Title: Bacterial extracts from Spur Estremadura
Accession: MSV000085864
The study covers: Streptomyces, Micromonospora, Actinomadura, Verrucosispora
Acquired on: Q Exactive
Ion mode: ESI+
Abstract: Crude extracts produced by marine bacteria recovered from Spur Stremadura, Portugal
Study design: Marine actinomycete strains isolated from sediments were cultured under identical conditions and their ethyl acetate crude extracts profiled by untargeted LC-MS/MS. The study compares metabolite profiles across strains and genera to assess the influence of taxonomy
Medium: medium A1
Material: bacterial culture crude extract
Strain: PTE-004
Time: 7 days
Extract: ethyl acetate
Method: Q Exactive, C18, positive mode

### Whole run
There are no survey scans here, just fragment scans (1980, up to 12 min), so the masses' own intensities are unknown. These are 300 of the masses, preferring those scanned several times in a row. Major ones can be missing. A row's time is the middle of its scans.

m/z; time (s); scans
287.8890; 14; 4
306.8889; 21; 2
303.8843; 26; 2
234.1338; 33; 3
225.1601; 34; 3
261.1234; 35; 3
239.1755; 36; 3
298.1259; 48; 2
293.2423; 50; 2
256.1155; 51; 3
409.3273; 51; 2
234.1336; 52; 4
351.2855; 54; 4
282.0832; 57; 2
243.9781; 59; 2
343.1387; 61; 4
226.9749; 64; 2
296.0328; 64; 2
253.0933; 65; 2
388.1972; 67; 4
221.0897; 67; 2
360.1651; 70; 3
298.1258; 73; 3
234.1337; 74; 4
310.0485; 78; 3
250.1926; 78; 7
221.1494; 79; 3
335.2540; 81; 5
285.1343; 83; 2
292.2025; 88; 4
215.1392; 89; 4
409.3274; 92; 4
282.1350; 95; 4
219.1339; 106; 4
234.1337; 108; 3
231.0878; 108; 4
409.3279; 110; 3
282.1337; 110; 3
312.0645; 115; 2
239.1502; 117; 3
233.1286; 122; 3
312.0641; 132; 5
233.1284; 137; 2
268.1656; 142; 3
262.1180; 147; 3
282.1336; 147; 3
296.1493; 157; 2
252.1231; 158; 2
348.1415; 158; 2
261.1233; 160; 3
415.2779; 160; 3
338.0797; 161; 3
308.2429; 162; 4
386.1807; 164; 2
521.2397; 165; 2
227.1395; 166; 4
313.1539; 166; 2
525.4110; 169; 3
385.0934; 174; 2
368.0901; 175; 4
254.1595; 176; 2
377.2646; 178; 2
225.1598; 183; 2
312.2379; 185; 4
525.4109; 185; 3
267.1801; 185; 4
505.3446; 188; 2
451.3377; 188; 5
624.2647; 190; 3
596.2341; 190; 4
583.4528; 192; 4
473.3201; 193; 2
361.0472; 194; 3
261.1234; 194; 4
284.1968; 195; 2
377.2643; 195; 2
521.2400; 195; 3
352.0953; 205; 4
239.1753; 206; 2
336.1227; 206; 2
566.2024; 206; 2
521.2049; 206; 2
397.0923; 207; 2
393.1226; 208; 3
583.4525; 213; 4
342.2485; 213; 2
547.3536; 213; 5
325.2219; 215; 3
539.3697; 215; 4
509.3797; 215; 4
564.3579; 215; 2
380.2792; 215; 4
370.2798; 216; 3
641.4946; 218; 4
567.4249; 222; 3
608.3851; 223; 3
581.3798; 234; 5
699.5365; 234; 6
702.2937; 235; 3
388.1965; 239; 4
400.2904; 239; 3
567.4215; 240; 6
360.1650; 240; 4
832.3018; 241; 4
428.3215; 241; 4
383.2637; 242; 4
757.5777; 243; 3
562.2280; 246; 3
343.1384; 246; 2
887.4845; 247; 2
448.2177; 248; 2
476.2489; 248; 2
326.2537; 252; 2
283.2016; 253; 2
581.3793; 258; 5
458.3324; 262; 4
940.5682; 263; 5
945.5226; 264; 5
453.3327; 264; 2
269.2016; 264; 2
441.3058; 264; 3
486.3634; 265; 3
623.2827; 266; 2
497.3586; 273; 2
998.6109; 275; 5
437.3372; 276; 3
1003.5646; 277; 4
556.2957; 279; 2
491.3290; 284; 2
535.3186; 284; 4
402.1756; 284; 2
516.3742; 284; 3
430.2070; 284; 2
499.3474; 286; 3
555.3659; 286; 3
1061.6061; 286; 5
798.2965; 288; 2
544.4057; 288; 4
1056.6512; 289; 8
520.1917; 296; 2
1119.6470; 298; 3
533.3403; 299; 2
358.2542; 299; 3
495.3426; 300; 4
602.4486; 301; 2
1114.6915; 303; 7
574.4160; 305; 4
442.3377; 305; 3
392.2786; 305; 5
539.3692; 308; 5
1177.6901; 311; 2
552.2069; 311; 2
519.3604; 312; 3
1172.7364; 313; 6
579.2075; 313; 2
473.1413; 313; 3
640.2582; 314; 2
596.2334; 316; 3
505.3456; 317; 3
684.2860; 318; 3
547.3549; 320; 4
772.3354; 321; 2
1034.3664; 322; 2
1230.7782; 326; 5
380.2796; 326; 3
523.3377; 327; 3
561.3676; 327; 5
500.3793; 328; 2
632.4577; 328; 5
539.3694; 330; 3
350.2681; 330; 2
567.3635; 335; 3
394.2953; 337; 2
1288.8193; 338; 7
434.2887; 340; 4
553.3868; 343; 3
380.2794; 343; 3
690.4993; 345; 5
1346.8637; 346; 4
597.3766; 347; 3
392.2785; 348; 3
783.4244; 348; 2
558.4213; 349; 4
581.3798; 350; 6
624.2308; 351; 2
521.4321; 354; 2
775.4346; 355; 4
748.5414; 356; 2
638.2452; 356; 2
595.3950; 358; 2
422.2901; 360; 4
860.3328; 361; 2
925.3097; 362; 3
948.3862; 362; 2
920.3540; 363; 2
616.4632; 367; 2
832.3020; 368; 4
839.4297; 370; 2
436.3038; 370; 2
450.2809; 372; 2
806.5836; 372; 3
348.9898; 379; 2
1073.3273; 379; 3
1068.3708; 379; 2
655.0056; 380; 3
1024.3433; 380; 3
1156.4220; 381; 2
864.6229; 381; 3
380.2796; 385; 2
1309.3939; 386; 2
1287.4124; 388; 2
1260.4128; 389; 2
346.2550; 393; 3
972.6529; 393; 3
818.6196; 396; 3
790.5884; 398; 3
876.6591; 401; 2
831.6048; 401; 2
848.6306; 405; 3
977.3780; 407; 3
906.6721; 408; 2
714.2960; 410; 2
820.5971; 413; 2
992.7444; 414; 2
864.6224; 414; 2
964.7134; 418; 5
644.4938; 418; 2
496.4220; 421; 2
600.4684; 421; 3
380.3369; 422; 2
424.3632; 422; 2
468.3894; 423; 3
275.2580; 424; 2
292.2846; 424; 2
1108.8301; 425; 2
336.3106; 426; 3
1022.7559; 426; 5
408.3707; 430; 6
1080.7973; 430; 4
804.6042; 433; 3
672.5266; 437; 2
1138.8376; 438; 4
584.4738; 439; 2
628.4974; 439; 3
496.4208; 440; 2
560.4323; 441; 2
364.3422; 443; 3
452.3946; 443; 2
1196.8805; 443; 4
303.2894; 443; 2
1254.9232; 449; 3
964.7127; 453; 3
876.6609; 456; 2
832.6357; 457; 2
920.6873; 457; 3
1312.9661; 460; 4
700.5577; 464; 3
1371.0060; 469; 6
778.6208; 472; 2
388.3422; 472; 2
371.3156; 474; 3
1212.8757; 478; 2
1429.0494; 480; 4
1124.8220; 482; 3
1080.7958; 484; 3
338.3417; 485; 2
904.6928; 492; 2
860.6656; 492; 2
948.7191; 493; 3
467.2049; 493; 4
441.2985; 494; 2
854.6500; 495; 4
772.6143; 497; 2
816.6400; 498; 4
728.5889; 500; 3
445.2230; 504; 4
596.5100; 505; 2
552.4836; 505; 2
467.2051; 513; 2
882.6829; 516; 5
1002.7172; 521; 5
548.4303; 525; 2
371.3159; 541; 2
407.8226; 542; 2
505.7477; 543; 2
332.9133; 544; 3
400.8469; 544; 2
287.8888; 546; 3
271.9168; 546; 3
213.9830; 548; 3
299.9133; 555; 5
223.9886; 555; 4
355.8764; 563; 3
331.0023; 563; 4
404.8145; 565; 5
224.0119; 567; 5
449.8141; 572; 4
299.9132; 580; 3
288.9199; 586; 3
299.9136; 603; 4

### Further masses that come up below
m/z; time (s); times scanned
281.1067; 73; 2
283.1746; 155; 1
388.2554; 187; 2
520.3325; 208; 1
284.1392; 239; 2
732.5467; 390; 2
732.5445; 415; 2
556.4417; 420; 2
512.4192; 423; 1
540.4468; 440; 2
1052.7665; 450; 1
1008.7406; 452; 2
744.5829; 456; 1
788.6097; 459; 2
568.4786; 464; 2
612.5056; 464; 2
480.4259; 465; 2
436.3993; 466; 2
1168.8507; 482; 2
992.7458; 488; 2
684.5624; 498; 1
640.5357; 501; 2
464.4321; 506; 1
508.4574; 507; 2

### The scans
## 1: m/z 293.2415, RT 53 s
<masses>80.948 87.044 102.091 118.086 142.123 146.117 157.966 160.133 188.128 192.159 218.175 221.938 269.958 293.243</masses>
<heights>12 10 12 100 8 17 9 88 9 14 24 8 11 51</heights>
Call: Tentatively Edetol, CC(O)CN(CCN(CC(C)O)CC(C)O)CC(C)O or a related isomer (C14H32N2O4, [M+H]+).
Chance of each structure for C14H32N2O4 [M+H]+: Edetol, CC(O)CN(CCN(CC(C)O)CC(C)O)CC(C)O: 28% | something else: 72%
Peaks: m/z 293.243 C14H33N2O4+ (precursor) | m/z 218.175 C11H24NO3+ (loss of C3H9NO) | m/z 192.159 C9H22NO3+ | m/z 160.133 C8H18NO2+ | m/z 146.117 C7H16NO2+ | m/z 142.123 C8H16NO+ | m/z 118.086 C5H12NO2+ | m/z 102.091 C5H12NO+ | m/z 87.044 C4H7O2+

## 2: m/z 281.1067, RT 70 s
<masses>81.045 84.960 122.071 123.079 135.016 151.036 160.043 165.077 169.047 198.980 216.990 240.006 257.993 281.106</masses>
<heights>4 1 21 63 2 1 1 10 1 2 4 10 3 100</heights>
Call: [M+H]+ of C12H16N4O2S; best candidate, uncertain: Cc1ncc(Cn2c(C)c(CCO)sc2=O)c(N)n1.
Chance of each structure for C12H16N4O2S [M+H]+: Cc1ncc(Cn2c(C)c(CCO)sc2=O)c(N)n1: 63% | something else: 37%
Peaks: m/z 281.106 C12H17N4O2S+ (precursor) | m/z 165.077 C7H9N4O+ | m/z 123.079 C6H9N3+• | m/z 122.071 C6H8N3+ | m/z 81.045 C4H5N2+

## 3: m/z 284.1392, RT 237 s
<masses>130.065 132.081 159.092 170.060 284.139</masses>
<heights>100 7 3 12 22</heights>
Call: [M+H]+ of cyclo(L-Trp-L-Pro) (C16H17N3O2); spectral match. O=C1NC(Cc2c[nH]c3ccccc23)C(=O)N2CCCC12. Compound class: Organic acids and derivatives > Carboxylic acids and derivatives.
Peaks: m/z 284.139 C16H18N3O2+ (precursor) | m/z 170.060 C11H8NO+ | m/z 159.092 C10H11N2+ tryptophan immonium | m/z 132.081 C9H10N+ (piece *Cc1c[nH]c2ccccc12) | m/z 130.065 C9H8N+ indolylmethyl (quinolinium)

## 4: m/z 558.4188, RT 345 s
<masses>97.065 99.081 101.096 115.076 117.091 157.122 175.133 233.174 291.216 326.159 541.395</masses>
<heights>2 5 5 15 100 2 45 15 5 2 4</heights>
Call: [M+NH4]+ of C27H56O10; best candidate, uncertain: PPG (9), CC(O)COC(C)COC(C)COC(C)COC(C)COC(C)COC(C)COC(C)COC(C)CO. Likely class: Organooxygen compounds.
Chance of each structure for C27H56O10 [M+NH4]+: PPG (9), CC(O)COC(C)COC(C)COC(C)COC(C)COC(C)COC(C)COC(C)COC(C)CO: 67% | something else: 33%
Peaks: m/z 541.395 C27H57O10+ (loss of NH3) | m/z 291.216 C15H31O5+ | m/z 233.174 C12H25O4+ | m/z 175.133 C9H19O3+ | m/z 117.091 C6H13O2+ | m/z 115.076 C6H11O2+ | m/z 101.096 C6H13O+ | m/z 99.081 C6H11O+

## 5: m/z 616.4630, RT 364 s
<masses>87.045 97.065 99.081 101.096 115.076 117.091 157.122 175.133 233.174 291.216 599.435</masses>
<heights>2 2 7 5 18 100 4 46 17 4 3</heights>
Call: [M+NH4]+ of C30H62O11: PPG (10), CC(O)COC(C)COC(C)COC(C)COC(C)COC(C)COC(C)COC(C)COC(C)COC(C)CO, or an isomer much like it. Likely class: Organooxygen compounds.
Chance of each structure for C30H62O11 [M+NH4]+: PPG (10), CC(O)COC(C)COC(C)COC(C)COC(C)COC(C)COC(C)COC(C)COC(C)COC(C)CO: 48% | CC(O)COC(C)COC(C)COC(C)COC(C)COCC(C)OCC(C)OCC(C)OCC(C)OCC(C)O: 10% | something else: 42%
Peaks: m/z 291.216 C15H31O5+ | m/z 233.174 C12H25O4+ | m/z 175.133 C9H19O3+ | m/z 157.122 C9H17O2+ | m/z 117.091 C6H13O2+ | m/z 115.076 C6H11O2+ | m/z 101.096 C6H13O+ | m/z 99.081 C6H11O+

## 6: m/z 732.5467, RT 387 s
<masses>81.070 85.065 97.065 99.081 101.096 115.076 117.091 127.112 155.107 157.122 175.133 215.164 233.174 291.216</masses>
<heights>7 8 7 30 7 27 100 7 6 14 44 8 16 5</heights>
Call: [M+NH4]+ of C36H74O13; best candidate, uncertain: PPG (12), CC(O)COC(C)COC(C)COC(C)COC(C)COC(C)COC(C)COC(C)COC(C)COC(C)COC(C)COC(C)CO. Likely class: Organooxygen compounds.
Chance of each structure for C36H74O13 [M+NH4]+: PPG (12), CC(O)COC(C)COC(C)COC(C)COC(C)COC(C)COC(C)COC(C)COC(C)COC(C)COC(C)COC(C)CO: 53% | something else: 47%
Peaks: m/z 291.216 C15H31O5+ | m/z 233.174 C12H25O4+ | m/z 215.164 C12H23O3+ | m/z 175.133 C9H19O3+ | m/z 157.122 C9H17O2+ | m/z 155.107 C9H15O2+ | m/z 127.112 C8H15O+ | m/z 117.091 C6H13O2+ | m/z 115.076 C6H11O2+ | m/z 101.096 C6H13O+ | m/z 99.081 C6H11O+ | m/z 97.065 C6H9O+ | m/z 85.065 C5H9O+ | m/z 81.070 C6H9+

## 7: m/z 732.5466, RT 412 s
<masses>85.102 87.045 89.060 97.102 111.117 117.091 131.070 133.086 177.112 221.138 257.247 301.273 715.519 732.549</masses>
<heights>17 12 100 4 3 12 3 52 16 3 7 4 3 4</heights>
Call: Tentatively CCCCCCCCCCCCOCCOCCOCCOCCOCCOCCOCCOCCOCCOCCOCCOCCO or a related isomer (C36H74O13, [M+NH4]+). Likely class: Organooxygen compounds.
Peaks: m/z 732.549 C36H78NO13+ (precursor) | m/z 257.247 C16H33O2+ | m/z 177.112 C8H17O4+ | m/z 133.086 C6H13O3+ | m/z 117.091 C6H13O2+ | m/z 97.102 C7H13+ | m/z 89.060 C4H9O2+ | m/z 87.045 C4H7O2+ | m/z 85.102 C6H13+

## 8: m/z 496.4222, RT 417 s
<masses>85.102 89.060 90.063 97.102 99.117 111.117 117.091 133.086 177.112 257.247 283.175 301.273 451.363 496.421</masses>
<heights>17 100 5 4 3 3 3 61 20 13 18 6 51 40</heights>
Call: Tentatively 3,6,9,12,15,18-Hexaoxadotriacontan-1-ol, CCCCCCCCCCCCCCOCCOCCOCCOCCOCCOCCO or a related isomer (C26H54O7, [M+NH4]+). Likely class: Organooxygen compounds.
Peaks: m/z 496.421 C26H58NO7+ (precursor) | m/z 451.363 C24H51O7+ (loss of C2H7N) | m/z 283.175 C12H27O7+ | m/z 257.247 C16H33O2+ | m/z 97.102 C7H13+ | m/z 85.102 C6H13+

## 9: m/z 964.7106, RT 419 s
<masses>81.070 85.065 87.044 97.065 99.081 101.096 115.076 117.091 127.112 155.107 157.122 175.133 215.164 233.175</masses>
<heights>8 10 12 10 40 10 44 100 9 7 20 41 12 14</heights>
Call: Likely CC(O)COC(C)COC(C)COC(C)COC(C)COC(C)COC(C)COC(C)COC(C)COC(C)COC(C)COC(C)COC(C)COC(C)COC(C)COC(C)CO (C48H98O17, [M+NH4]+). Likely class: Organooxygen compounds.
Chance of each structure for C48H98O17 [M+NH4]+: CC(O)COC(C)COC(C)COC(C)COC(C)COC(C)COC(C)COC(C)COC(C)COC(C)COC(C)COC(C)COC(C)COC(C)COC(C)COC(C)CO: 71% | OCCCOCCCOCCCOCCCOCCCOCCCOCCCOCCCOCCCOCCCOCCCOCCCOCCCOCCCOCCCOCCCO: 9% | something else: 20%
Peaks: m/z 233.175 C12H25O4+ | m/z 215.164 C12H23O3+ | m/z 175.133 C9H19O3+ | m/z 157.122 C9H17O2+ | m/z 155.107 C9H15O2+ | m/z 127.112 C8H15O+ | m/z 117.091 C6H13O2+ | m/z 115.076 C6H11O2+ | m/z 101.096 C6H13O+ | m/z 99.081 C6H11O+ | m/z 97.065 C6H9O+ | m/z 87.044 C4H7O2+ | m/z 85.065 C5H9O+ | m/z 81.070 C6H9+

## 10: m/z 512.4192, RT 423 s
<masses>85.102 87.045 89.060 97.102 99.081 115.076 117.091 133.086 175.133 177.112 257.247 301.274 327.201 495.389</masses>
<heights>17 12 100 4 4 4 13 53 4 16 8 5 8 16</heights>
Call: [M+NH4]+ of C26H54O8; probably Dodecylheptaglycol, CCCCCCCCCCCCOCCOCCOCCOCCOCCOCCOCCO or a near isomer. Likely class: Organooxygen compounds.
Peaks: m/z 495.389 C26H55O8+ (loss of NH3) | m/z 327.201 C14H31O8+ | m/z 257.247 C16H33O2+ | m/z 177.112 C8H17O4+ | m/z 133.086 C6H13O3+ | m/z 117.091 C6H13O2+ | m/z 115.076 C6H11O2+ | m/z 99.081 C6H11O+ | m/z 97.102 C7H13+ | m/z 89.060 C4H9O2+ | m/z 87.045 C4H7O2+ | m/z 85.102 C6H13+

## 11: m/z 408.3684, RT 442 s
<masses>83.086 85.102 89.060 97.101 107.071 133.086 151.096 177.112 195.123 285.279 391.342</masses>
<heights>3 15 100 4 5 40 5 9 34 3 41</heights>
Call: Tentatively 2-[2-[2-(2-tetradecoxyethoxy)ethoxy]ethoxy]ethanol, CCCCCCCCCCCCCCOCCOCCOCCOCCO or a related isomer (C22H46O5, [M+NH4]+). Likely class: Organooxygen compounds.
Peaks: m/z 391.342 C22H47O5+ (loss of NH3) | m/z 195.123 C8H19O5+ | m/z 151.096 C6H15O4+ | m/z 107.071 C4H11O3+ | m/z 85.102 C6H13+

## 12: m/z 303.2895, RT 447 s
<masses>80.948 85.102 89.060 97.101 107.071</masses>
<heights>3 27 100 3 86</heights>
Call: Tentatively 2-(2-tetradecoxyethoxy)ethanol, CCCCCCCCCCCCCCOCCOCCO or a related isomer (C18H38O3, [M+H]+).
Peaks: m/z 107.071 C4H11O3+ | m/z 85.102 C6H13+

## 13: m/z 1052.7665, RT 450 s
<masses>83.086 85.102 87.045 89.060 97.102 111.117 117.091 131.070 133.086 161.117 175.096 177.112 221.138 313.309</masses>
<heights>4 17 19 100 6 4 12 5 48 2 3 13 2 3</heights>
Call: Tentatively CCCCCCCCCCCCCCCCOCCOCCOCCOCCOCCOCCOCCOCCOCCOCCOCCOCCOCCOCCOCCOCCOCCOCCO or a related isomer (C52H106O19, [M+NH4]+). Likely class: Organooxygen compounds.
Peaks: m/z 177.112 C8H17O4+ | m/z 133.086 C6H13O3+ | m/z 131.070 C6H11O3+ | m/z 117.091 C6H13O2+ | m/z 97.102 C7H13+ | m/z 89.060 C4H9O2+ | m/z 87.045 C4H7O2+ | m/z 85.102 C6H13+ | m/z 83.086 C6H11+

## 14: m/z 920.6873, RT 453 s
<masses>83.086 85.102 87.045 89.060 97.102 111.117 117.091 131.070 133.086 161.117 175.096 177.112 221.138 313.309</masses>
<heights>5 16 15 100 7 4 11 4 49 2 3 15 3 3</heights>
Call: Tentatively CCCCCCCCCCCCCCCCOCCOCCOCCOCCOCCOCCOCCOCCOCCOCCOCCOCCOCCOCCOCCO or a related isomer (C46H94O16, [M+NH4]+). Likely class: Organooxygen compounds.
Chance of each structure for C46H94O16 [M+NH4]+: CCCCCCCCCCCCCCCCOCCOCCOCCOCCOCCOCCOCCOCCOCCOCCOCCOCCOCCOCCOCCO: 37% | something else: 63%
Peaks: m/z 177.112 C8H17O4+ | m/z 133.086 C6H13O3+ | m/z 131.070 C6H11O3+ | m/z 117.091 C6H13O2+ | m/z 97.102 C7H13+ | m/z 89.060 C4H9O2+ | m/z 87.045 C4H7O2+ | m/z 85.102 C6H13+ | m/z 83.086 C6H11+

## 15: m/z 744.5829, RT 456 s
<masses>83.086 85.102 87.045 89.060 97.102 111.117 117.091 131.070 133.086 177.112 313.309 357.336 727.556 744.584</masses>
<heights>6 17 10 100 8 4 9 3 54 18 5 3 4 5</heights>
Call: Tentatively CCCCCCCCCCCCCCCCOCCOCCOCCOCCOCCOCCOCCOCCOCCOCCOCCO or a related isomer (C38H78O12, [M+NH4]+). Likely class: Organooxygen compounds.
Peaks: m/z 744.584 C38H82NO12+ (precursor) | m/z 313.309 C20H41O2+ | m/z 177.112 C8H17O4+ | m/z 133.086 C6H13O3+ | m/z 117.091 C6H13O2+ | m/z 111.117 C8H15+ | m/z 97.102 C7H13+ | m/z 89.060 C4H9O2+ | m/z 87.045 C4H7O2+ | m/z 85.102 C6H13+ | m/z 83.086 C6H11+

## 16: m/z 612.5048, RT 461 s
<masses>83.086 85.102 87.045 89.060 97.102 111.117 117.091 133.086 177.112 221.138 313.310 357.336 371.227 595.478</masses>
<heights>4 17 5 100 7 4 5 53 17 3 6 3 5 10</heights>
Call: Tentatively CCCCCCCCCCCCCCCCOCCOCCOCCOCCOCCOCCOCCOCCO or a related isomer (C32H66O9, [M+NH4]+). Likely class: Organooxygen compounds.
Peaks: m/z 595.478 C32H67O9+ (loss of NH3) | m/z 371.227 C16H35O9+ | m/z 313.310 C20H41O2+ | m/z 117.091 C6H13O2+ | m/z 111.117 C8H15+ | m/z 97.102 C7H13+ | m/z 87.045 C4H7O2+ | m/z 85.102 C6H13+ | m/z 83.086 C6H11+

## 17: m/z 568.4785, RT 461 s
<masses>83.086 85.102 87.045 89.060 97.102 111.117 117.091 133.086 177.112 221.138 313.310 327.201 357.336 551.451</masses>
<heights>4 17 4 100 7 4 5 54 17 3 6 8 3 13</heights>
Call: Tentatively CCCCCCCCCCCCCCCCOCCOCCOCCOCCOCCOCCOCCO or a related isomer (C30H62O8, [M+NH4]+). Likely class: Organooxygen compounds.
Peaks: m/z 551.451 C30H63O8+ (loss of NH3) | m/z 327.201 C14H31O8+ | m/z 117.091 C6H13O2+ | m/z 111.117 C8H15+ | m/z 97.102 C7H13+ | m/z 85.102 C6H13+ | m/z 83.086 C6H11+

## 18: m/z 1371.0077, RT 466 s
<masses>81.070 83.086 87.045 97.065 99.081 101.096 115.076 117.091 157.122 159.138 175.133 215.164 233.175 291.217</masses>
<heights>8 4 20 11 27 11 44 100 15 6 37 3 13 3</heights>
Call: Likely CC(O)COC(C)COC(C)COC(C)COC(C)COC(C)COC(C)COC(C)COC(C)COC(C)COC(C)COC(C)COC(C)COC(C)COC(C)COC(C)COC(C)COC(C)COC(C)COC(C)COC(C)COC(C)COC(C)CO (C69H140O24, [M+NH4]+).
Chance of each structure for C69H140O24 [M+NH4]+: CC(O)COC(C)COC(C)COC(C)COC(C)COC(C)COC(C)COC(C)COC(C)COC(C)COC(C)COC(C)COC(C)COC(C)COC(C)COC(C)COC(C)COC(C)COC(C)COC(C)COC(C)COC(C)COC(C)CO: 72% | something else: 28%
Peaks: m/z 233.175 C12H25O4+ | m/z 175.133 C9H19O3+ | m/z 159.138 C9H19O2+ | m/z 157.122 C9H17O2+ | m/z 117.091 C6H13O2+ | m/z 115.076 C6H11O2+ | m/z 101.096 C6H13O+ | m/z 99.081 C6H11O+ | m/z 97.065 C6H9O+ | m/z 87.045 C4H7O2+ | m/z 83.086 C6H11+ | m/z 81.070 C6H9+

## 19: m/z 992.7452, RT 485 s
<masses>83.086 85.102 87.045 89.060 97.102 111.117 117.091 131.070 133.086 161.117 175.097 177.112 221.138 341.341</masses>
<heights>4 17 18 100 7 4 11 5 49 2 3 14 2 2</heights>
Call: Tentatively CCCCCCCCCCCCCCCCCCOCCOCCOCCOCCOCCOCCOCCOCCOCCOCCOCCOCCOCCOCCOCCOCCO or a related isomer (C50H102O17, [M+NH4]+).
Peaks: m/z 177.112 C8H17O4+ | m/z 133.086 C6H13O3+ | m/z 131.070 C6H11O3+ | m/z 117.091 C6H13O2+ | m/z 97.102 C7H13+ | m/z 89.060 C4H9O2+ | m/z 87.045 C4H7O2+ | m/z 85.102 C6H13+ | m/z 83.086 C6H11+

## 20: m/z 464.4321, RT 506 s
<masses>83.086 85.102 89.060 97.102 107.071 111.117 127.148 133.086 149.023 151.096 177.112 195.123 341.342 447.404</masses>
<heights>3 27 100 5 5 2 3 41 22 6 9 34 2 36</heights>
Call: Tentatively 2-[2-[2-(2-octadecoxyethoxy)ethoxy]ethoxy]ethanol, CCCCCCCCCCCCCCCCCCOCCOCCOCCOCCO or a related isomer (C26H54O5, [M+NH4]+). Likely class: Organooxygen compounds.
Peaks: m/z 447.404 C26H55O5+ (loss of NH3) | m/z 195.123 C8H19O5+ | m/z 151.096 C6H15O4+ | m/z 107.071 C4H11O3+ | m/z 97.102 C7H13+ | m/z 85.102 C6H13+

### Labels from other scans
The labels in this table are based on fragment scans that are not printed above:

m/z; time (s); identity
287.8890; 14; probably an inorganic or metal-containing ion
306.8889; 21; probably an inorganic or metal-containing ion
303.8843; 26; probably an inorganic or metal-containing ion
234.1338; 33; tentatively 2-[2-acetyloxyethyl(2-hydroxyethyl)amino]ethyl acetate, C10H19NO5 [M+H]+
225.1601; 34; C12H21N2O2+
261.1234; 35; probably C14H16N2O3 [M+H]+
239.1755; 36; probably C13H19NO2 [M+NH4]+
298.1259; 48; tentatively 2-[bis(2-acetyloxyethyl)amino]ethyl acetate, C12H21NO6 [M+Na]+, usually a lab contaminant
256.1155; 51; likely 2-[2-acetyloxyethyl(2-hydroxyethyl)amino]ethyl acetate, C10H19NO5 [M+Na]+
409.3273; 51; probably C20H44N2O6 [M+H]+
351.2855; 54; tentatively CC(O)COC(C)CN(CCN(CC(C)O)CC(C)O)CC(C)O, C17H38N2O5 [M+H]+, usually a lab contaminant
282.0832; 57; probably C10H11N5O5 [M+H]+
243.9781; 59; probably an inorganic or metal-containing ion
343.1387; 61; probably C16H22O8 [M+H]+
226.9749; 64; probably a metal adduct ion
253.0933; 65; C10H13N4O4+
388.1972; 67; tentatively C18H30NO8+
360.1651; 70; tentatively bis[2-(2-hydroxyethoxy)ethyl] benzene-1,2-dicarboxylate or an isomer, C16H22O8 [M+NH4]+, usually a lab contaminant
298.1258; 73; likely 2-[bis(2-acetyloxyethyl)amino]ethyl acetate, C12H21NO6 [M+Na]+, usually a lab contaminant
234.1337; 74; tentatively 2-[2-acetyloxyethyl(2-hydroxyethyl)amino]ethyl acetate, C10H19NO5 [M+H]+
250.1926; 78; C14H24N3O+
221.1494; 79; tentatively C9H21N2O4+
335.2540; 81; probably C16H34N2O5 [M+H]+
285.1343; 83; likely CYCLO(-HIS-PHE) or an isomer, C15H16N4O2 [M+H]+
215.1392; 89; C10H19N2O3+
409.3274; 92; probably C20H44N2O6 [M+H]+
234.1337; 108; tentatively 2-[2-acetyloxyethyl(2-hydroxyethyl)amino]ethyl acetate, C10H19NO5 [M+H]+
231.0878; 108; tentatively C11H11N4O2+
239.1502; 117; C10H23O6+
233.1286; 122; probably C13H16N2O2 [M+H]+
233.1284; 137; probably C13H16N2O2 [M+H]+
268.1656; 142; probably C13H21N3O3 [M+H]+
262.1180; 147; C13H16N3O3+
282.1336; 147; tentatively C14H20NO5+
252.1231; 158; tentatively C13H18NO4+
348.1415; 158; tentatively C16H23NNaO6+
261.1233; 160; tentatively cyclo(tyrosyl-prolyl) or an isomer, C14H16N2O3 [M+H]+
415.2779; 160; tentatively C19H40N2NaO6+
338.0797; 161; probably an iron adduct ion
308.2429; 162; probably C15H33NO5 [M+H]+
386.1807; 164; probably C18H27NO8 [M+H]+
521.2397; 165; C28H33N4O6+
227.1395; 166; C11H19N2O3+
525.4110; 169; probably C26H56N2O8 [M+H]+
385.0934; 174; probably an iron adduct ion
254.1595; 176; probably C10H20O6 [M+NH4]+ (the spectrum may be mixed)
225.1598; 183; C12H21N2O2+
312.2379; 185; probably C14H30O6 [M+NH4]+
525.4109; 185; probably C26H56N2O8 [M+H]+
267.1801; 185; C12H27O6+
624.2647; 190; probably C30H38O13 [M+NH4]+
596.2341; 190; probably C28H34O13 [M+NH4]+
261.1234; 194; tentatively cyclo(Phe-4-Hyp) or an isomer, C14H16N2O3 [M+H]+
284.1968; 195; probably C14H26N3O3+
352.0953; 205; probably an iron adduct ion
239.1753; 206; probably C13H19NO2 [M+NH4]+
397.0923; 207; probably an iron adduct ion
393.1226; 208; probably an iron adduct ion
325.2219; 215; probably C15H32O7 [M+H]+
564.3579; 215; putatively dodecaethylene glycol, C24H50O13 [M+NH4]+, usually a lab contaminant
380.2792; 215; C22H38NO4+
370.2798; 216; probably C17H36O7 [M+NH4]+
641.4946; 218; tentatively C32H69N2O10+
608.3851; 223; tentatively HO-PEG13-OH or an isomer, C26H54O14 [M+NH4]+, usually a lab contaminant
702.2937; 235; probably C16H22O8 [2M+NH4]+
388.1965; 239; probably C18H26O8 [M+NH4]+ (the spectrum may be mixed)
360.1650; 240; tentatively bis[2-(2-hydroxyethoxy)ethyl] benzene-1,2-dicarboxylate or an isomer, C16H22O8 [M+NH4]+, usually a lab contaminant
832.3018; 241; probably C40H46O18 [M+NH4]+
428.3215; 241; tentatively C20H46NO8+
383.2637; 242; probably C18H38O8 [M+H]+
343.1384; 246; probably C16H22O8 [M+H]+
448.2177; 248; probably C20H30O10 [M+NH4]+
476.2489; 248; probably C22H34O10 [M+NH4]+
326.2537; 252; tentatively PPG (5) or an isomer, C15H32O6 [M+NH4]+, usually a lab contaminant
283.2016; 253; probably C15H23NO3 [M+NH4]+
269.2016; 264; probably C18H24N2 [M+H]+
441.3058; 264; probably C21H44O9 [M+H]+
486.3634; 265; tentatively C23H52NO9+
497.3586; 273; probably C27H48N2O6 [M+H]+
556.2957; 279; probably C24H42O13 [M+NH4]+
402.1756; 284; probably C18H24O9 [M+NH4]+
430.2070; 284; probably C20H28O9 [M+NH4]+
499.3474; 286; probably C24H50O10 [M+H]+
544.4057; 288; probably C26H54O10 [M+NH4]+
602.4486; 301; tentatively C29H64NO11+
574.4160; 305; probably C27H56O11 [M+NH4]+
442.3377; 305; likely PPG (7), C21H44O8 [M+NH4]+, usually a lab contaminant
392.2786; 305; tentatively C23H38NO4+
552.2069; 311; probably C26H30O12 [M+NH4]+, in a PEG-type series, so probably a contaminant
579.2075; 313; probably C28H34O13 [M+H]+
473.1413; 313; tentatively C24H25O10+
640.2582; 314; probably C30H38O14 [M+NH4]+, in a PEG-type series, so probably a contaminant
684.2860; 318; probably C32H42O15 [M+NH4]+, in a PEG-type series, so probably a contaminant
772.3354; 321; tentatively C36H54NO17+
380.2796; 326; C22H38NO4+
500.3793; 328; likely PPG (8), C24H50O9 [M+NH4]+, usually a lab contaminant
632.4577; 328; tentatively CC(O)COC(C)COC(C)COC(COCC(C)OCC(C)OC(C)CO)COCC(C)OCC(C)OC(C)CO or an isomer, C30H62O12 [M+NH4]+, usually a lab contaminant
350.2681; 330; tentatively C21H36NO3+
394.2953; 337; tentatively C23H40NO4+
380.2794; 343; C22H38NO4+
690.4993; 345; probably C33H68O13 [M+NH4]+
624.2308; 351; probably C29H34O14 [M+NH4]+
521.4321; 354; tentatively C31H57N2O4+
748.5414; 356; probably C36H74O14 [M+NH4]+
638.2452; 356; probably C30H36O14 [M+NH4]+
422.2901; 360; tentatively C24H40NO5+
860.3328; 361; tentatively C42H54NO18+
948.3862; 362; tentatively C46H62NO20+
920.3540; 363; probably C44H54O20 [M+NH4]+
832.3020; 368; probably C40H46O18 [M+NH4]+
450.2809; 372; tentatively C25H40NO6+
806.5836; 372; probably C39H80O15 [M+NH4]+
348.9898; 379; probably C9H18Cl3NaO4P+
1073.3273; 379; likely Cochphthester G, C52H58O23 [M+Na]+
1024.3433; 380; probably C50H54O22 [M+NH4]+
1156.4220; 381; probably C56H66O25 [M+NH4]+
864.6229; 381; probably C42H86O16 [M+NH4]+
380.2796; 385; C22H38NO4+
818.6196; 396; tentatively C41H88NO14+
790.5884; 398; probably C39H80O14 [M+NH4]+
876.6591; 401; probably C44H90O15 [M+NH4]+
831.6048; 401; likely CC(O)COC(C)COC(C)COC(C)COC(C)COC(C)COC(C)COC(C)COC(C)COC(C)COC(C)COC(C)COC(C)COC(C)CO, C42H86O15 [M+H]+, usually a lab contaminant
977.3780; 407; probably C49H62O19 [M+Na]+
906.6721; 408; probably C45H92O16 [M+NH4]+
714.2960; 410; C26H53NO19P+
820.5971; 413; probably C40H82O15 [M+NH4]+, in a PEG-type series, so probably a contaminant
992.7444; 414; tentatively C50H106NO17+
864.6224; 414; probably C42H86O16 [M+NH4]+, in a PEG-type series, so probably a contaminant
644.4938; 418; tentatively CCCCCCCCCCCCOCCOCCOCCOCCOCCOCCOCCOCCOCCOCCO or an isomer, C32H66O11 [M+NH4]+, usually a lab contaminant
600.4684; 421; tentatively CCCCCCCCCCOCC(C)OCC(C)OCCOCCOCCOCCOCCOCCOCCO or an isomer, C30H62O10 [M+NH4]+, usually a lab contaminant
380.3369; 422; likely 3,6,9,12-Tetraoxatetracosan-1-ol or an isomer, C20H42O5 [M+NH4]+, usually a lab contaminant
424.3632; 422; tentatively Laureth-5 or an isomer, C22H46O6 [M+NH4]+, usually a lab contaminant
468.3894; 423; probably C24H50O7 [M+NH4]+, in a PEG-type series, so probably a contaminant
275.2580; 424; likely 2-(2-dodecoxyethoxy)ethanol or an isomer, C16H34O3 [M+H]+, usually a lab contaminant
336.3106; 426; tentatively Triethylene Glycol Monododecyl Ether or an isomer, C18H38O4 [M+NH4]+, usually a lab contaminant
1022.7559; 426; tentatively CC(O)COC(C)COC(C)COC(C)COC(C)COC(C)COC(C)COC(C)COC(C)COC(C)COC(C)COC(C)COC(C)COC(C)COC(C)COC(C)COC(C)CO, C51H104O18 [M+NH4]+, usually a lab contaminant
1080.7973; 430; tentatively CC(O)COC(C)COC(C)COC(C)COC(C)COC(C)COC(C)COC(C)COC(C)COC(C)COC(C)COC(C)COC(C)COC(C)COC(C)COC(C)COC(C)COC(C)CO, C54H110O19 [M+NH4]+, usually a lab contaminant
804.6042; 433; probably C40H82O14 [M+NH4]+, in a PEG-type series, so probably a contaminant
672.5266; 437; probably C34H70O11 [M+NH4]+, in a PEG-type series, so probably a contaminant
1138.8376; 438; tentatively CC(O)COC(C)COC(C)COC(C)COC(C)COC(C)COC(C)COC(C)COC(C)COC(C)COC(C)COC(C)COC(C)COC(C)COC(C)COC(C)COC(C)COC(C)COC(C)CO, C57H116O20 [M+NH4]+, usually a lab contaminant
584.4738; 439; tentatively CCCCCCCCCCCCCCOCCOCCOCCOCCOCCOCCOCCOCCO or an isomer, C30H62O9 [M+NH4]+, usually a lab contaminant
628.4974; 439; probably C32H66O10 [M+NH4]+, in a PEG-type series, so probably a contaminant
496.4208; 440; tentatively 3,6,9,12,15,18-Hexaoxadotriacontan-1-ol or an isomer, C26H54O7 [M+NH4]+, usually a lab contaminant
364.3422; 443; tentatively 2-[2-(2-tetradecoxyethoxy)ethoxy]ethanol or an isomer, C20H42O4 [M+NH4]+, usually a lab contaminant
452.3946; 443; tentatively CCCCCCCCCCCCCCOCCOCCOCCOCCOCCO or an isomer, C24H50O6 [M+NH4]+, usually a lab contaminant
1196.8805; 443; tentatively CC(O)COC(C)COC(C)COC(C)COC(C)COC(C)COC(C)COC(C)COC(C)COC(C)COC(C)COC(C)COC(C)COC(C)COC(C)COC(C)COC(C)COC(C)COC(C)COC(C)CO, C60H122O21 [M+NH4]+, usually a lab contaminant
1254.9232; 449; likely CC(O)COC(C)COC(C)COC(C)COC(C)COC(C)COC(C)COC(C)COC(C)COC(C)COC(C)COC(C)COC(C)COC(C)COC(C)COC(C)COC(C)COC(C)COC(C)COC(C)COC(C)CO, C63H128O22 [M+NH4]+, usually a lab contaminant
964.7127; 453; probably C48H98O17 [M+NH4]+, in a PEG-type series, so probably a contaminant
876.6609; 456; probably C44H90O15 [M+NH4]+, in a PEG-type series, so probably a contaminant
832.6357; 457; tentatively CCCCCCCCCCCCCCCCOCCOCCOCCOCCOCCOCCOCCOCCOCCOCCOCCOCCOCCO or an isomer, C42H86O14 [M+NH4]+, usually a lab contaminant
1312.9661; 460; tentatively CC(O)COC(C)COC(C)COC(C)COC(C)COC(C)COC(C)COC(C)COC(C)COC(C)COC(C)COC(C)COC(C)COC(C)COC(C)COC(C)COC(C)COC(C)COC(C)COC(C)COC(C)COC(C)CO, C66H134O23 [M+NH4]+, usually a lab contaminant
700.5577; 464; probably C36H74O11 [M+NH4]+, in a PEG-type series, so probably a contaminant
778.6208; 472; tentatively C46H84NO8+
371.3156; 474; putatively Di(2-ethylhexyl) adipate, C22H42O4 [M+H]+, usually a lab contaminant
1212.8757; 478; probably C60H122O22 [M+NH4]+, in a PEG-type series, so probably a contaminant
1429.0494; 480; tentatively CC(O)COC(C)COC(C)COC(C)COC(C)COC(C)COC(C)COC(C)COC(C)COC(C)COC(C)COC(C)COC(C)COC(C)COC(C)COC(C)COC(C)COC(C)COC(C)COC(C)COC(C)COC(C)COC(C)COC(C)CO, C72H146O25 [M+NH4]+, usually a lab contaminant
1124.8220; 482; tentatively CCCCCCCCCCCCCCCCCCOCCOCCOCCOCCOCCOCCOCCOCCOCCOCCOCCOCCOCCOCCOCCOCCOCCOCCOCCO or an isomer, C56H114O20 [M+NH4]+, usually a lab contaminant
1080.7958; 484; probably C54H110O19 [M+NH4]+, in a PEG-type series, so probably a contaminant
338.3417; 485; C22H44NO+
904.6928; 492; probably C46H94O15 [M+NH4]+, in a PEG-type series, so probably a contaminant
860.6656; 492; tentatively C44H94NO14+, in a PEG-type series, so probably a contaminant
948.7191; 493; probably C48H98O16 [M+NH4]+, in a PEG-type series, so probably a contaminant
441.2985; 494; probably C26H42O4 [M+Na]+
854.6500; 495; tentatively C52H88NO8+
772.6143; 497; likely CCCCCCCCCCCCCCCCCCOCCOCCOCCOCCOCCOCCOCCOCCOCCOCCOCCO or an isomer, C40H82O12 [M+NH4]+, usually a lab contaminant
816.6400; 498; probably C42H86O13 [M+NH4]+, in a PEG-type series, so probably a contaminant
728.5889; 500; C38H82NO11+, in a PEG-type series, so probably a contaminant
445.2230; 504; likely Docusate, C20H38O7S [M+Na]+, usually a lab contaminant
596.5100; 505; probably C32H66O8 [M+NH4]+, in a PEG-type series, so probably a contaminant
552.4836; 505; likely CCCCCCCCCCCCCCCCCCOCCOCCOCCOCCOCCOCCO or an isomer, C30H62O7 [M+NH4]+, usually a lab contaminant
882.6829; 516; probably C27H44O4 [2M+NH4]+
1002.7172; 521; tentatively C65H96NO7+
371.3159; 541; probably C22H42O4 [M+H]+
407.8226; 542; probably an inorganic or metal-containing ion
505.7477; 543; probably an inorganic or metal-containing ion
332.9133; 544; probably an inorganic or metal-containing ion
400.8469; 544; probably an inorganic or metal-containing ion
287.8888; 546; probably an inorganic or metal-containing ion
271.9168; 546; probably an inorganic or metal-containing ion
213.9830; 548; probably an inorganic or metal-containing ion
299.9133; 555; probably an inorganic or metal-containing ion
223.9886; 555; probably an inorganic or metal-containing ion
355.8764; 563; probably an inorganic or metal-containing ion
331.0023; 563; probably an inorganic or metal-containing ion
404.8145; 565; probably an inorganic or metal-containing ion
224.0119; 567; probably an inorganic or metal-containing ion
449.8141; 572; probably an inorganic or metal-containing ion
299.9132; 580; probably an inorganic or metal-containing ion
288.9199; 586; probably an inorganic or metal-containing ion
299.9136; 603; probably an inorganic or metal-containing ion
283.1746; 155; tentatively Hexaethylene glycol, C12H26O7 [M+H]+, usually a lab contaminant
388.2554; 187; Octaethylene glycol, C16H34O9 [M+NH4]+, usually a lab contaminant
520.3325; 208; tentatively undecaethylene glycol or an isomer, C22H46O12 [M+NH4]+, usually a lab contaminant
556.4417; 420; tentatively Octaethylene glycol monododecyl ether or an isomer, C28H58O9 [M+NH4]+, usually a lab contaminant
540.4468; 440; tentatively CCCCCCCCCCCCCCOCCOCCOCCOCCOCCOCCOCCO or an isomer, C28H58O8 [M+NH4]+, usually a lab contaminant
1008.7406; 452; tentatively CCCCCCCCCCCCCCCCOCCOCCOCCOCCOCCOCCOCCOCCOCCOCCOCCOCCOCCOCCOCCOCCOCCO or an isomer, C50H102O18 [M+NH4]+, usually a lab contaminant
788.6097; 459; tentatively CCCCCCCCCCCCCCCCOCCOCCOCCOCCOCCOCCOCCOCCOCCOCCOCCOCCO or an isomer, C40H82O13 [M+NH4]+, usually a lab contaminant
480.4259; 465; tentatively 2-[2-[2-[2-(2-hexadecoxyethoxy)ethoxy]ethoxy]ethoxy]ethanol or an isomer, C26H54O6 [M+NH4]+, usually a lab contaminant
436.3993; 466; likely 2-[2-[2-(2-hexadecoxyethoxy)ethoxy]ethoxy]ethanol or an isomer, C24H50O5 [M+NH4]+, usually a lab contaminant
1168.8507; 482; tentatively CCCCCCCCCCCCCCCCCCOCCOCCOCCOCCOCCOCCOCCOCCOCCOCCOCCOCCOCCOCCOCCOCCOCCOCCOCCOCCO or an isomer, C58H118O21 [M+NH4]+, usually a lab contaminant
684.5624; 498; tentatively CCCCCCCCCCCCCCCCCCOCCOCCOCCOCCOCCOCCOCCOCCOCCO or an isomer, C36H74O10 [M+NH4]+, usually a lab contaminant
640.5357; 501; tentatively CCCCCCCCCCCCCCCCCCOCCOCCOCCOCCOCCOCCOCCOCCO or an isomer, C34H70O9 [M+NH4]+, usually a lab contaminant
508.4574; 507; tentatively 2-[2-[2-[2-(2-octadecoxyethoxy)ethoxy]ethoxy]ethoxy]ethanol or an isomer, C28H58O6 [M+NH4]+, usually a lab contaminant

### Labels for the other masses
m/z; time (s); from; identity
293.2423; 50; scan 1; tentatively Edetol or an isomer, C14H32N2O4 [M+H]+, usually a lab contaminant
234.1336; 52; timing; probably [M+H]+ of the molecule that gives 256.1155 (C10H19NO5)
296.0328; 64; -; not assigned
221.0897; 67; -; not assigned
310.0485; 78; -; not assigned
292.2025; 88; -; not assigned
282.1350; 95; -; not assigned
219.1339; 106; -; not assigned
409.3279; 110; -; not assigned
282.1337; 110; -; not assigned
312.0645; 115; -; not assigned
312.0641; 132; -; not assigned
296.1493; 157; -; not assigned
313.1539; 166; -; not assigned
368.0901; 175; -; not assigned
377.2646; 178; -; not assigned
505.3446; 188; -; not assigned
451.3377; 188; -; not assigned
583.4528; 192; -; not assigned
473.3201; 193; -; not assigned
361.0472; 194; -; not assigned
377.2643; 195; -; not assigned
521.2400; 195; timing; probably [2M+H]+ of the molecule that gives 261.1234 (tentatively cyclo(Phe-4-Hyp) or an isomer)
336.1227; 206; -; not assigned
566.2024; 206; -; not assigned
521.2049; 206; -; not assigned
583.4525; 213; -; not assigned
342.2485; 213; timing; probably [M+NH4]+ of the molecule that gives 325.2219 (C15H32O7)
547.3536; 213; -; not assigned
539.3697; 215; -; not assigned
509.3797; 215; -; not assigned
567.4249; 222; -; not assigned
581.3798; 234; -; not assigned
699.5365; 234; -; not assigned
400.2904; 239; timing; probably [M+NH4]+ of the molecule that gives 383.2637 (C18H38O8)
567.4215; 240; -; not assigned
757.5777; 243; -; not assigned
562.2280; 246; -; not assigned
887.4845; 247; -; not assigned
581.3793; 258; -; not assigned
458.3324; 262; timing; probably [M+NH4]+ of the molecule that gives 441.3058 (C21H44O9)
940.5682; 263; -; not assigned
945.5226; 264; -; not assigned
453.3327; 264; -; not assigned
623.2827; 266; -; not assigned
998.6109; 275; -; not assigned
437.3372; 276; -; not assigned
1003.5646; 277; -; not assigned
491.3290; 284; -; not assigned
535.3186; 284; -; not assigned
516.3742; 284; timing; probably [M+NH4]+ of the molecule that gives 499.3474 (C24H50O10)
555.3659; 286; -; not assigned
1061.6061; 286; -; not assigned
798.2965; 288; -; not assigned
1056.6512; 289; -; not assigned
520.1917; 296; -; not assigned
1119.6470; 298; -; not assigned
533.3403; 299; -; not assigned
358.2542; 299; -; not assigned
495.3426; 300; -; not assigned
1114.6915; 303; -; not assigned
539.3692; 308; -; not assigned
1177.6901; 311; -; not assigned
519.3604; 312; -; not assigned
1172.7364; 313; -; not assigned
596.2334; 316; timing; probably [M+NH4]+ of the molecule that gives 579.2075 (C28H34O13)
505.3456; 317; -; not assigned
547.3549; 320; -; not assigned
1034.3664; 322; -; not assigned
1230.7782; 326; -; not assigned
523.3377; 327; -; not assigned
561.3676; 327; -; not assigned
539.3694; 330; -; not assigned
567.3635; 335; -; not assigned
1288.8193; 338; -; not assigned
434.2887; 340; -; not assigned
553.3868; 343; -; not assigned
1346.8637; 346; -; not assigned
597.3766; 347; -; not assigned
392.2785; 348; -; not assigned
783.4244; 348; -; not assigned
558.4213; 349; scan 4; tentatively PPG (9), C27H56O10 [M+NH4]+, usually a lab contaminant
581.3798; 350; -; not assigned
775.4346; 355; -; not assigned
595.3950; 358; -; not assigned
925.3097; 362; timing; probably [M+Na]+ of the molecule that gives 920.3540 (C44H54O20)
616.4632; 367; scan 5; PPG (10) or an isomer, C30H62O11 [M+NH4]+, usually a lab contaminant
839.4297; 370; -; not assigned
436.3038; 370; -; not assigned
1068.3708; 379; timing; probably [M+NH4]+ of the molecule that gives 1073.3273 (likely Cochphthester G)
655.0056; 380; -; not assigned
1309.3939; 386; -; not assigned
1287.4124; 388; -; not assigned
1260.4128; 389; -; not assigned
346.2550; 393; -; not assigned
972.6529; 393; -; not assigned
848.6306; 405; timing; probably [M+NH4]+ of the molecule that gives 831.6048 (C42H86O15), usually a lab contaminant
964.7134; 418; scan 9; likely CC(O)COC(C)COC(C)COC(C)COC(C)COC(C)COC(C)COC(C)COC(C)COC(C)COC(C)COC(C)COC(C)COC(C)COC(C)COC(C)CO, C48H98O17 [M+NH4]+, usually a lab contaminant
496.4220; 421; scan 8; tentatively 3,6,9,12,15,18-Hexaoxadotriacontan-1-ol or an isomer, C26H54O7 [M+NH4]+, usually a lab contaminant
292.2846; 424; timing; probably [M+NH4]+ of the molecule that gives 275.2580 (likely 2-(2-dodecoxyethoxy)ethanol or an isomer), usually a lab contaminant
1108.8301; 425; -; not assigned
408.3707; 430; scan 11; tentatively 2-[2-[2-(2-tetradecoxyethoxy)ethoxy]ethoxy]ethanol or an isomer, C22H46O5 [M+NH4]+, usually a lab contaminant
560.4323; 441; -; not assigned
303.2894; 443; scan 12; tentatively 2-(2-tetradecoxyethoxy)ethanol or an isomer, C18H38O3 [M+H]+, usually a lab contaminant
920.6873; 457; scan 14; tentatively CCCCCCCCCCCCCCCCOCCOCCOCCOCCOCCOCCOCCOCCOCCOCCOCCOCCOCCOCCOCCO or an isomer, C46H94O16 [M+NH4]+, usually a lab contaminant
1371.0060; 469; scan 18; likely CC(O)COC(C)COC(C)COC(C)COC(C)COC(C)COC(C)COC(C)COC(C)COC(C)COC(C)COC(C)COC(C)COC(C)COC(C)COC(C)COC(C)COC(C)COC(C)COC(C)COC(C)COC(C)COC(C)CO, C69H140O24 [M+NH4]+, usually a lab contaminant
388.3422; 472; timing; probably [M+NH4]+ of the molecule that gives 371.3156 (putatively Di(2-ethylhexyl) adipate), usually a lab contaminant
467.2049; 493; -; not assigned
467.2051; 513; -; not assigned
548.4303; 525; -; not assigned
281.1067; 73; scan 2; tentatively Cc1ncc(Cn2c(C)c(CCO)sc2=O)c(N)n1, C12H16N4O2S [M+H]+
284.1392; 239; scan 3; putatively cyclo(L-Trp-L-Pro), C16H17N3O2 [M+H]+
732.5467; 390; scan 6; tentatively PPG (12), C36H74O13 [M+NH4]+, usually a lab contaminant
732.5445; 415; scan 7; tentatively CCCCCCCCCCCCOCCOCCOCCOCCOCCOCCOCCOCCOCCOCCOCCOCCO or an isomer, C36H74O13 [M+NH4]+, usually a lab contaminant
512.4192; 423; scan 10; likely Dodecylheptaglycol or an isomer, C26H54O8 [M+NH4]+, usually a lab contaminant
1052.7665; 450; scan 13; tentatively CCCCCCCCCCCCCCCCOCCOCCOCCOCCOCCOCCOCCOCCOCCOCCOCCOCCOCCOCCOCCOCCOCCOCCO or an isomer, C52H106O19 [M+NH4]+, usually a lab contaminant
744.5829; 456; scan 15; tentatively CCCCCCCCCCCCCCCCOCCOCCOCCOCCOCCOCCOCCOCCOCCOCCOCCO or an isomer, C38H78O12 [M+NH4]+, usually a lab contaminant
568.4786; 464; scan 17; tentatively CCCCCCCCCCCCCCCCOCCOCCOCCOCCOCCOCCOCCO or an isomer, C30H62O8 [M+NH4]+, usually a lab contaminant
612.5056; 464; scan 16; tentatively CCCCCCCCCCCCCCCCOCCOCCOCCOCCOCCOCCOCCOCCO or an isomer, C32H66O9 [M+NH4]+, usually a lab contaminant
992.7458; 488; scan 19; tentatively CCCCCCCCCCCCCCCCCCOCCOCCOCCOCCOCCOCCOCCOCCOCCOCCOCCOCCOCCOCCOCCOCCO or an isomer, C50H102O17 [M+NH4]+, usually a lab contaminant
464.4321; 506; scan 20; tentatively 2-[2-[2-(2-octadecoxyethoxy)ethoxy]ethoxy]ethanol or an isomer, C26H54O5 [M+NH4]+, usually a lab contaminant

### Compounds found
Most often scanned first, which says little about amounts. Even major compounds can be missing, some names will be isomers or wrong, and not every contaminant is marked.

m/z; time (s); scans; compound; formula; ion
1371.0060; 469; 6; likely CC(O)COC(C)COC(C)COC(C)COC(C)COC(C)COC(C)COC(C)COC(C)COC(C)COC(C)COC(C)COC(C)COC(C)COC(C)COC(C)COC(C)COC(C)COC(C)COC(C)COC(C)COC(C)COC(C)CO, usually a lab contaminant; C69H140O24; [M+NH4]+
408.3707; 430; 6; tentatively 2-[2-[2-(2-tetradecoxyethoxy)ethoxy]ethoxy]ethanol or an isomer, usually a lab contaminant; C22H46O5; [M+NH4]+
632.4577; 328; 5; tentatively CC(O)COC(C)COC(C)COC(COCC(C)OCC(C)OC(C)CO)COCC(C)OCC(C)OC(C)CO or an isomer, usually a lab contaminant; C30H62O12; [M+NH4]+
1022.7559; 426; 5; tentatively CC(O)COC(C)COC(C)COC(C)COC(C)COC(C)COC(C)COC(C)COC(C)COC(C)COC(C)COC(C)COC(C)COC(C)COC(C)COC(C)COC(C)CO, usually a lab contaminant; C51H104O18; [M+NH4]+
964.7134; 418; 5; likely CC(O)COC(C)COC(C)COC(C)COC(C)COC(C)COC(C)COC(C)COC(C)COC(C)COC(C)COC(C)COC(C)COC(C)COC(C)COC(C)CO, usually a lab contaminant; C48H98O17; [M+NH4]+
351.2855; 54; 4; tentatively CC(O)COC(C)CN(CCN(CC(C)O)CC(C)O)CC(C)O, usually a lab contaminant; C17H38N2O5; [M+H]+
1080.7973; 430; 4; tentatively CC(O)COC(C)COC(C)COC(C)COC(C)COC(C)COC(C)COC(C)COC(C)COC(C)COC(C)COC(C)COC(C)COC(C)COC(C)COC(C)COC(C)COC(C)CO, usually a lab contaminant; C54H110O19; [M+NH4]+
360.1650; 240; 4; tentatively bis[2-(2-hydroxyethoxy)ethyl] benzene-1,2-dicarboxylate or an isomer, usually a lab contaminant; C16H22O8; [M+NH4]+
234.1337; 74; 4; tentatively 2-[2-acetyloxyethyl(2-hydroxyethyl)amino]ethyl acetate; C10H19NO5; [M+H]+
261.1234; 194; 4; tentatively cyclo(Phe-4-Hyp) or an isomer; C14H16N2O3; [M+H]+
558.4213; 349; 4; tentatively PPG (9), usually a lab contaminant; C27H56O10; [M+NH4]+
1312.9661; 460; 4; tentatively CC(O)COC(C)COC(C)COC(C)COC(C)COC(C)COC(C)COC(C)COC(C)COC(C)COC(C)COC(C)COC(C)COC(C)COC(C)COC(C)COC(C)COC(C)COC(C)COC(C)COC(C)COC(C)CO, usually a lab contaminant; C66H134O23; [M+NH4]+
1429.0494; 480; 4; tentatively CC(O)COC(C)COC(C)COC(C)COC(C)COC(C)COC(C)COC(C)COC(C)COC(C)COC(C)COC(C)COC(C)COC(C)COC(C)COC(C)COC(C)COC(C)COC(C)COC(C)COC(C)COC(C)COC(C)COC(C)CO, usually a lab contaminant; C72H146O25; [M+NH4]+
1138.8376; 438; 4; tentatively CC(O)COC(C)COC(C)COC(C)COC(C)COC(C)COC(C)COC(C)COC(C)COC(C)COC(C)COC(C)COC(C)COC(C)COC(C)COC(C)COC(C)COC(C)COC(C)CO, usually a lab contaminant; C57H116O20; [M+NH4]+
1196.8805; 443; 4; tentatively CC(O)COC(C)COC(C)COC(C)COC(C)COC(C)COC(C)COC(C)COC(C)COC(C)COC(C)COC(C)COC(C)COC(C)COC(C)COC(C)COC(C)COC(C)COC(C)COC(C)CO, usually a lab contaminant; C60H122O21; [M+NH4]+
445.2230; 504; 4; likely Docusate, usually a lab contaminant; C20H38O7S; [M+Na]+
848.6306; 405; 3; likely CC(O)COC(C)COC(C)COC(C)COC(C)COC(C)COC(C)COC(C)COC(C)COC(C)COC(C)COC(C)COC(C)COC(C)CO, usually a lab contaminant; C42H86O15; probably [M+NH4]+
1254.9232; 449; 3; likely CC(O)COC(C)COC(C)COC(C)COC(C)COC(C)COC(C)COC(C)COC(C)COC(C)COC(C)COC(C)COC(C)COC(C)COC(C)COC(C)COC(C)COC(C)COC(C)COC(C)COC(C)CO, usually a lab contaminant; C63H128O22; [M+NH4]+
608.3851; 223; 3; tentatively HO-PEG13-OH or an isomer, usually a lab contaminant; C26H54O14; [M+NH4]+
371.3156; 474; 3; putatively Di(2-ethylhexyl) adipate, usually a lab contaminant; C22H42O4; [M+H]+
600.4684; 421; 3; tentatively CCCCCCCCCCOCC(C)OCC(C)OCCOCCOCCOCCOCCOCCOCCO or an isomer, usually a lab contaminant; C30H62O10; [M+NH4]+
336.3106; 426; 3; tentatively Triethylene Glycol Monododecyl Ether or an isomer, usually a lab contaminant; C18H38O4; [M+NH4]+
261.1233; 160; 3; tentatively cyclo(tyrosyl-prolyl) or an isomer; C14H16N2O3; [M+H]+
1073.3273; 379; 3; likely Cochphthester G; C52H58O23; [M+Na]+
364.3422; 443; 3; tentatively 2-[2-(2-tetradecoxyethoxy)ethoxy]ethanol or an isomer, usually a lab contaminant; C20H42O4; [M+NH4]+
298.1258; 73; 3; likely 2-[bis(2-acetyloxyethyl)amino]ethyl acetate, usually a lab contaminant; C12H21NO6; [M+Na]+
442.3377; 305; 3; likely PPG (7), usually a lab contaminant; C21H44O8; [M+NH4]+
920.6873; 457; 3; tentatively CCCCCCCCCCCCCCCCOCCOCCOCCOCCOCCOCCOCCOCCOCCOCCOCCOCCOCCOCCOCCO or an isomer, usually a lab contaminant; C46H94O16; [M+NH4]+
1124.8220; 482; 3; tentatively CCCCCCCCCCCCCCCCCCOCCOCCOCCOCCOCCOCCOCCOCCOCCOCCOCCOCCOCCOCCOCCOCCOCCOCCOCCO or an isomer, usually a lab contaminant; C56H114O20; [M+NH4]+
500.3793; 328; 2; likely PPG (8), usually a lab contaminant; C24H50O9; [M+NH4]+
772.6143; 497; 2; likely CCCCCCCCCCCCCCCCCCOCCOCCOCCOCCOCCOCCOCCOCCOCCOCCOCCO or an isomer, usually a lab contaminant; C40H82O12; [M+NH4]+
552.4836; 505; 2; likely CCCCCCCCCCCCCCCCCCOCCOCCOCCOCCOCCOCCO or an isomer, usually a lab contaminant; C30H62O7; [M+NH4]+
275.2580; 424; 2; likely 2-(2-dodecoxyethoxy)ethanol or an isomer, usually a lab contaminant; C16H34O3; [M+H]+
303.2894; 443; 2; tentatively 2-(2-tetradecoxyethoxy)ethanol or an isomer, usually a lab contaminant; C18H38O3; [M+H]+
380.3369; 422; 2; likely 3,6,9,12-Tetraoxatetracosan-1-ol or an isomer, usually a lab contaminant; C20H42O5; [M+NH4]+
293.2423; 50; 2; tentatively Edetol or an isomer, usually a lab contaminant; C14H32N2O4; [M+H]+
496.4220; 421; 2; tentatively 3,6,9,12,15,18-Hexaoxadotriacontan-1-ol or an isomer, usually a lab contaminant; C26H54O7; [M+NH4]+
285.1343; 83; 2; likely CYCLO(-HIS-PHE) or an isomer; C15H16N4O2; [M+H]+
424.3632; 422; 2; tentatively Laureth-5 or an isomer, usually a lab contaminant; C22H46O6; [M+NH4]+
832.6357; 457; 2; tentatively CCCCCCCCCCCCCCCCOCCOCCOCCOCCOCCOCCOCCOCCOCCOCCOCCOCCOCCO or an isomer, usually a lab contaminant; C42H86O14; [M+NH4]+
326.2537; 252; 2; tentatively PPG (5) or an isomer, usually a lab contaminant; C15H32O6; [M+NH4]+
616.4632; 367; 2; PPG (10) or an isomer, usually a lab contaminant; C30H62O11; [M+NH4]+
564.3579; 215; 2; putatively dodecaethylene glycol, usually a lab contaminant; C24H50O13; [M+NH4]+
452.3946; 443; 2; tentatively CCCCCCCCCCCCCCOCCOCCOCCOCCOCCO or an isomer, usually a lab contaminant; C24H50O6; [M+NH4]+
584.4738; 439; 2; tentatively CCCCCCCCCCCCCCOCCOCCOCCOCCOCCOCCOCCOCCO or an isomer, usually a lab contaminant; C30H62O9; [M+NH4]+
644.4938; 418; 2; tentatively CCCCCCCCCCCCOCCOCCOCCOCCOCCOCCOCCOCCOCCOCCO or an isomer, usually a lab contaminant; C32H66O11; [M+NH4]+
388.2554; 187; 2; Octaethylene glycol, usually a lab contaminant; C16H34O9; [M+NH4]+
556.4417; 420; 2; tentatively Octaethylene glycol monododecyl ether or an isomer, usually a lab contaminant; C28H58O9; [M+NH4]+
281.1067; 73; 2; tentatively Cc1ncc(Cn2c(C)c(CCO)sc2=O)c(N)n1; C12H16N4O2S; [M+H]+
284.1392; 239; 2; putatively cyclo(L-Trp-L-Pro); C16H17N3O2; [M+H]+
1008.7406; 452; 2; tentatively CCCCCCCCCCCCCCCCOCCOCCOCCOCCOCCOCCOCCOCCOCCOCCOCCOCCOCCOCCOCCOCCOCCO or an isomer, usually a lab contaminant; C50H102O18; [M+NH4]+
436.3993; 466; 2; likely 2-[2-[2-(2-hexadecoxyethoxy)ethoxy]ethoxy]ethanol or an isomer, usually a lab contaminant; C24H50O5; [M+NH4]+
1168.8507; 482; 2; tentatively CCCCCCCCCCCCCCCCCCOCCOCCOCCOCCOCCOCCOCCOCCOCCOCCOCCOCCOCCOCCOCCOCCOCCOCCOCCOCCO or an isomer, usually a lab contaminant; C58H118O21; [M+NH4]+
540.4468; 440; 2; tentatively CCCCCCCCCCCCCCOCCOCCOCCOCCOCCOCCOCCO or an isomer, usually a lab contaminant; C28H58O8; [M+NH4]+
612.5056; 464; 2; tentatively CCCCCCCCCCCCCCCCOCCOCCOCCOCCOCCOCCOCCOCCO or an isomer, usually a lab contaminant; C32H66O9; [M+NH4]+
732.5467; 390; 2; tentatively PPG (12), usually a lab contaminant; C36H74O13; [M+NH4]+
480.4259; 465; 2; tentatively 2-[2-[2-[2-(2-hexadecoxyethoxy)ethoxy]ethoxy]ethoxy]ethanol or an isomer, usually a lab contaminant; C26H54O6; [M+NH4]+
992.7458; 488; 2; tentatively CCCCCCCCCCCCCCCCCCOCCOCCOCCOCCOCCOCCOCCOCCOCCOCCOCCOCCOCCOCCOCCOCCO or an isomer, usually a lab contaminant; C50H102O17; [M+NH4]+
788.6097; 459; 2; tentatively CCCCCCCCCCCCCCCCOCCOCCOCCOCCOCCOCCOCCOCCOCCOCCOCCOCCO or an isomer, usually a lab contaminant; C40H82O13; [M+NH4]+
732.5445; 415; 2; tentatively CCCCCCCCCCCCOCCOCCOCCOCCOCCOCCOCCOCCOCCOCCOCCOCCO or an isomer, usually a lab contaminant; C36H74O13; [M+NH4]+
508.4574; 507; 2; tentatively 2-[2-[2-[2-(2-octadecoxyethoxy)ethoxy]ethoxy]ethoxy]ethanol or an isomer, usually a lab contaminant; C28H58O6; [M+NH4]+
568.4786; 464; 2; tentatively CCCCCCCCCCCCCCCCOCCOCCOCCOCCOCCOCCOCCO or an isomer, usually a lab contaminant; C30H62O8; [M+NH4]+
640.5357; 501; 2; tentatively CCCCCCCCCCCCCCCCCCOCCOCCOCCOCCOCCOCCOCCOCCO or an isomer, usually a lab contaminant; C34H70O9; [M+NH4]+
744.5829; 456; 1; tentatively CCCCCCCCCCCCCCCCOCCOCCOCCOCCOCCOCCOCCOCCOCCOCCOCCO or an isomer, usually a lab contaminant; C38H78O12; [M+NH4]+
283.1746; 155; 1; tentatively Hexaethylene glycol, usually a lab contaminant; C12H26O7; [M+H]+
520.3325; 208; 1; tentatively undecaethylene glycol or an isomer, usually a lab contaminant; C22H46O12; [M+NH4]+
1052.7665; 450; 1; tentatively CCCCCCCCCCCCCCCCOCCOCCOCCOCCOCCOCCOCCOCCOCCOCCOCCOCCOCCOCCOCCOCCOCCOCCO or an isomer, usually a lab contaminant; C52H106O19; [M+NH4]+
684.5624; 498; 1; tentatively CCCCCCCCCCCCCCCCCCOCCOCCOCCOCCOCCOCCOCCOCCOCCO or an isomer, usually a lab contaminant; C36H74O10; [M+NH4]+
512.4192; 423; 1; likely Dodecylheptaglycol or an isomer, usually a lab contaminant; C26H54O8; [M+NH4]+
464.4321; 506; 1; tentatively 2-[2-[2-(2-octadecoxyethoxy)ethoxy]ethoxy]ethanol or an isomer, usually a lab contaminant; C26H54O5; [M+NH4]+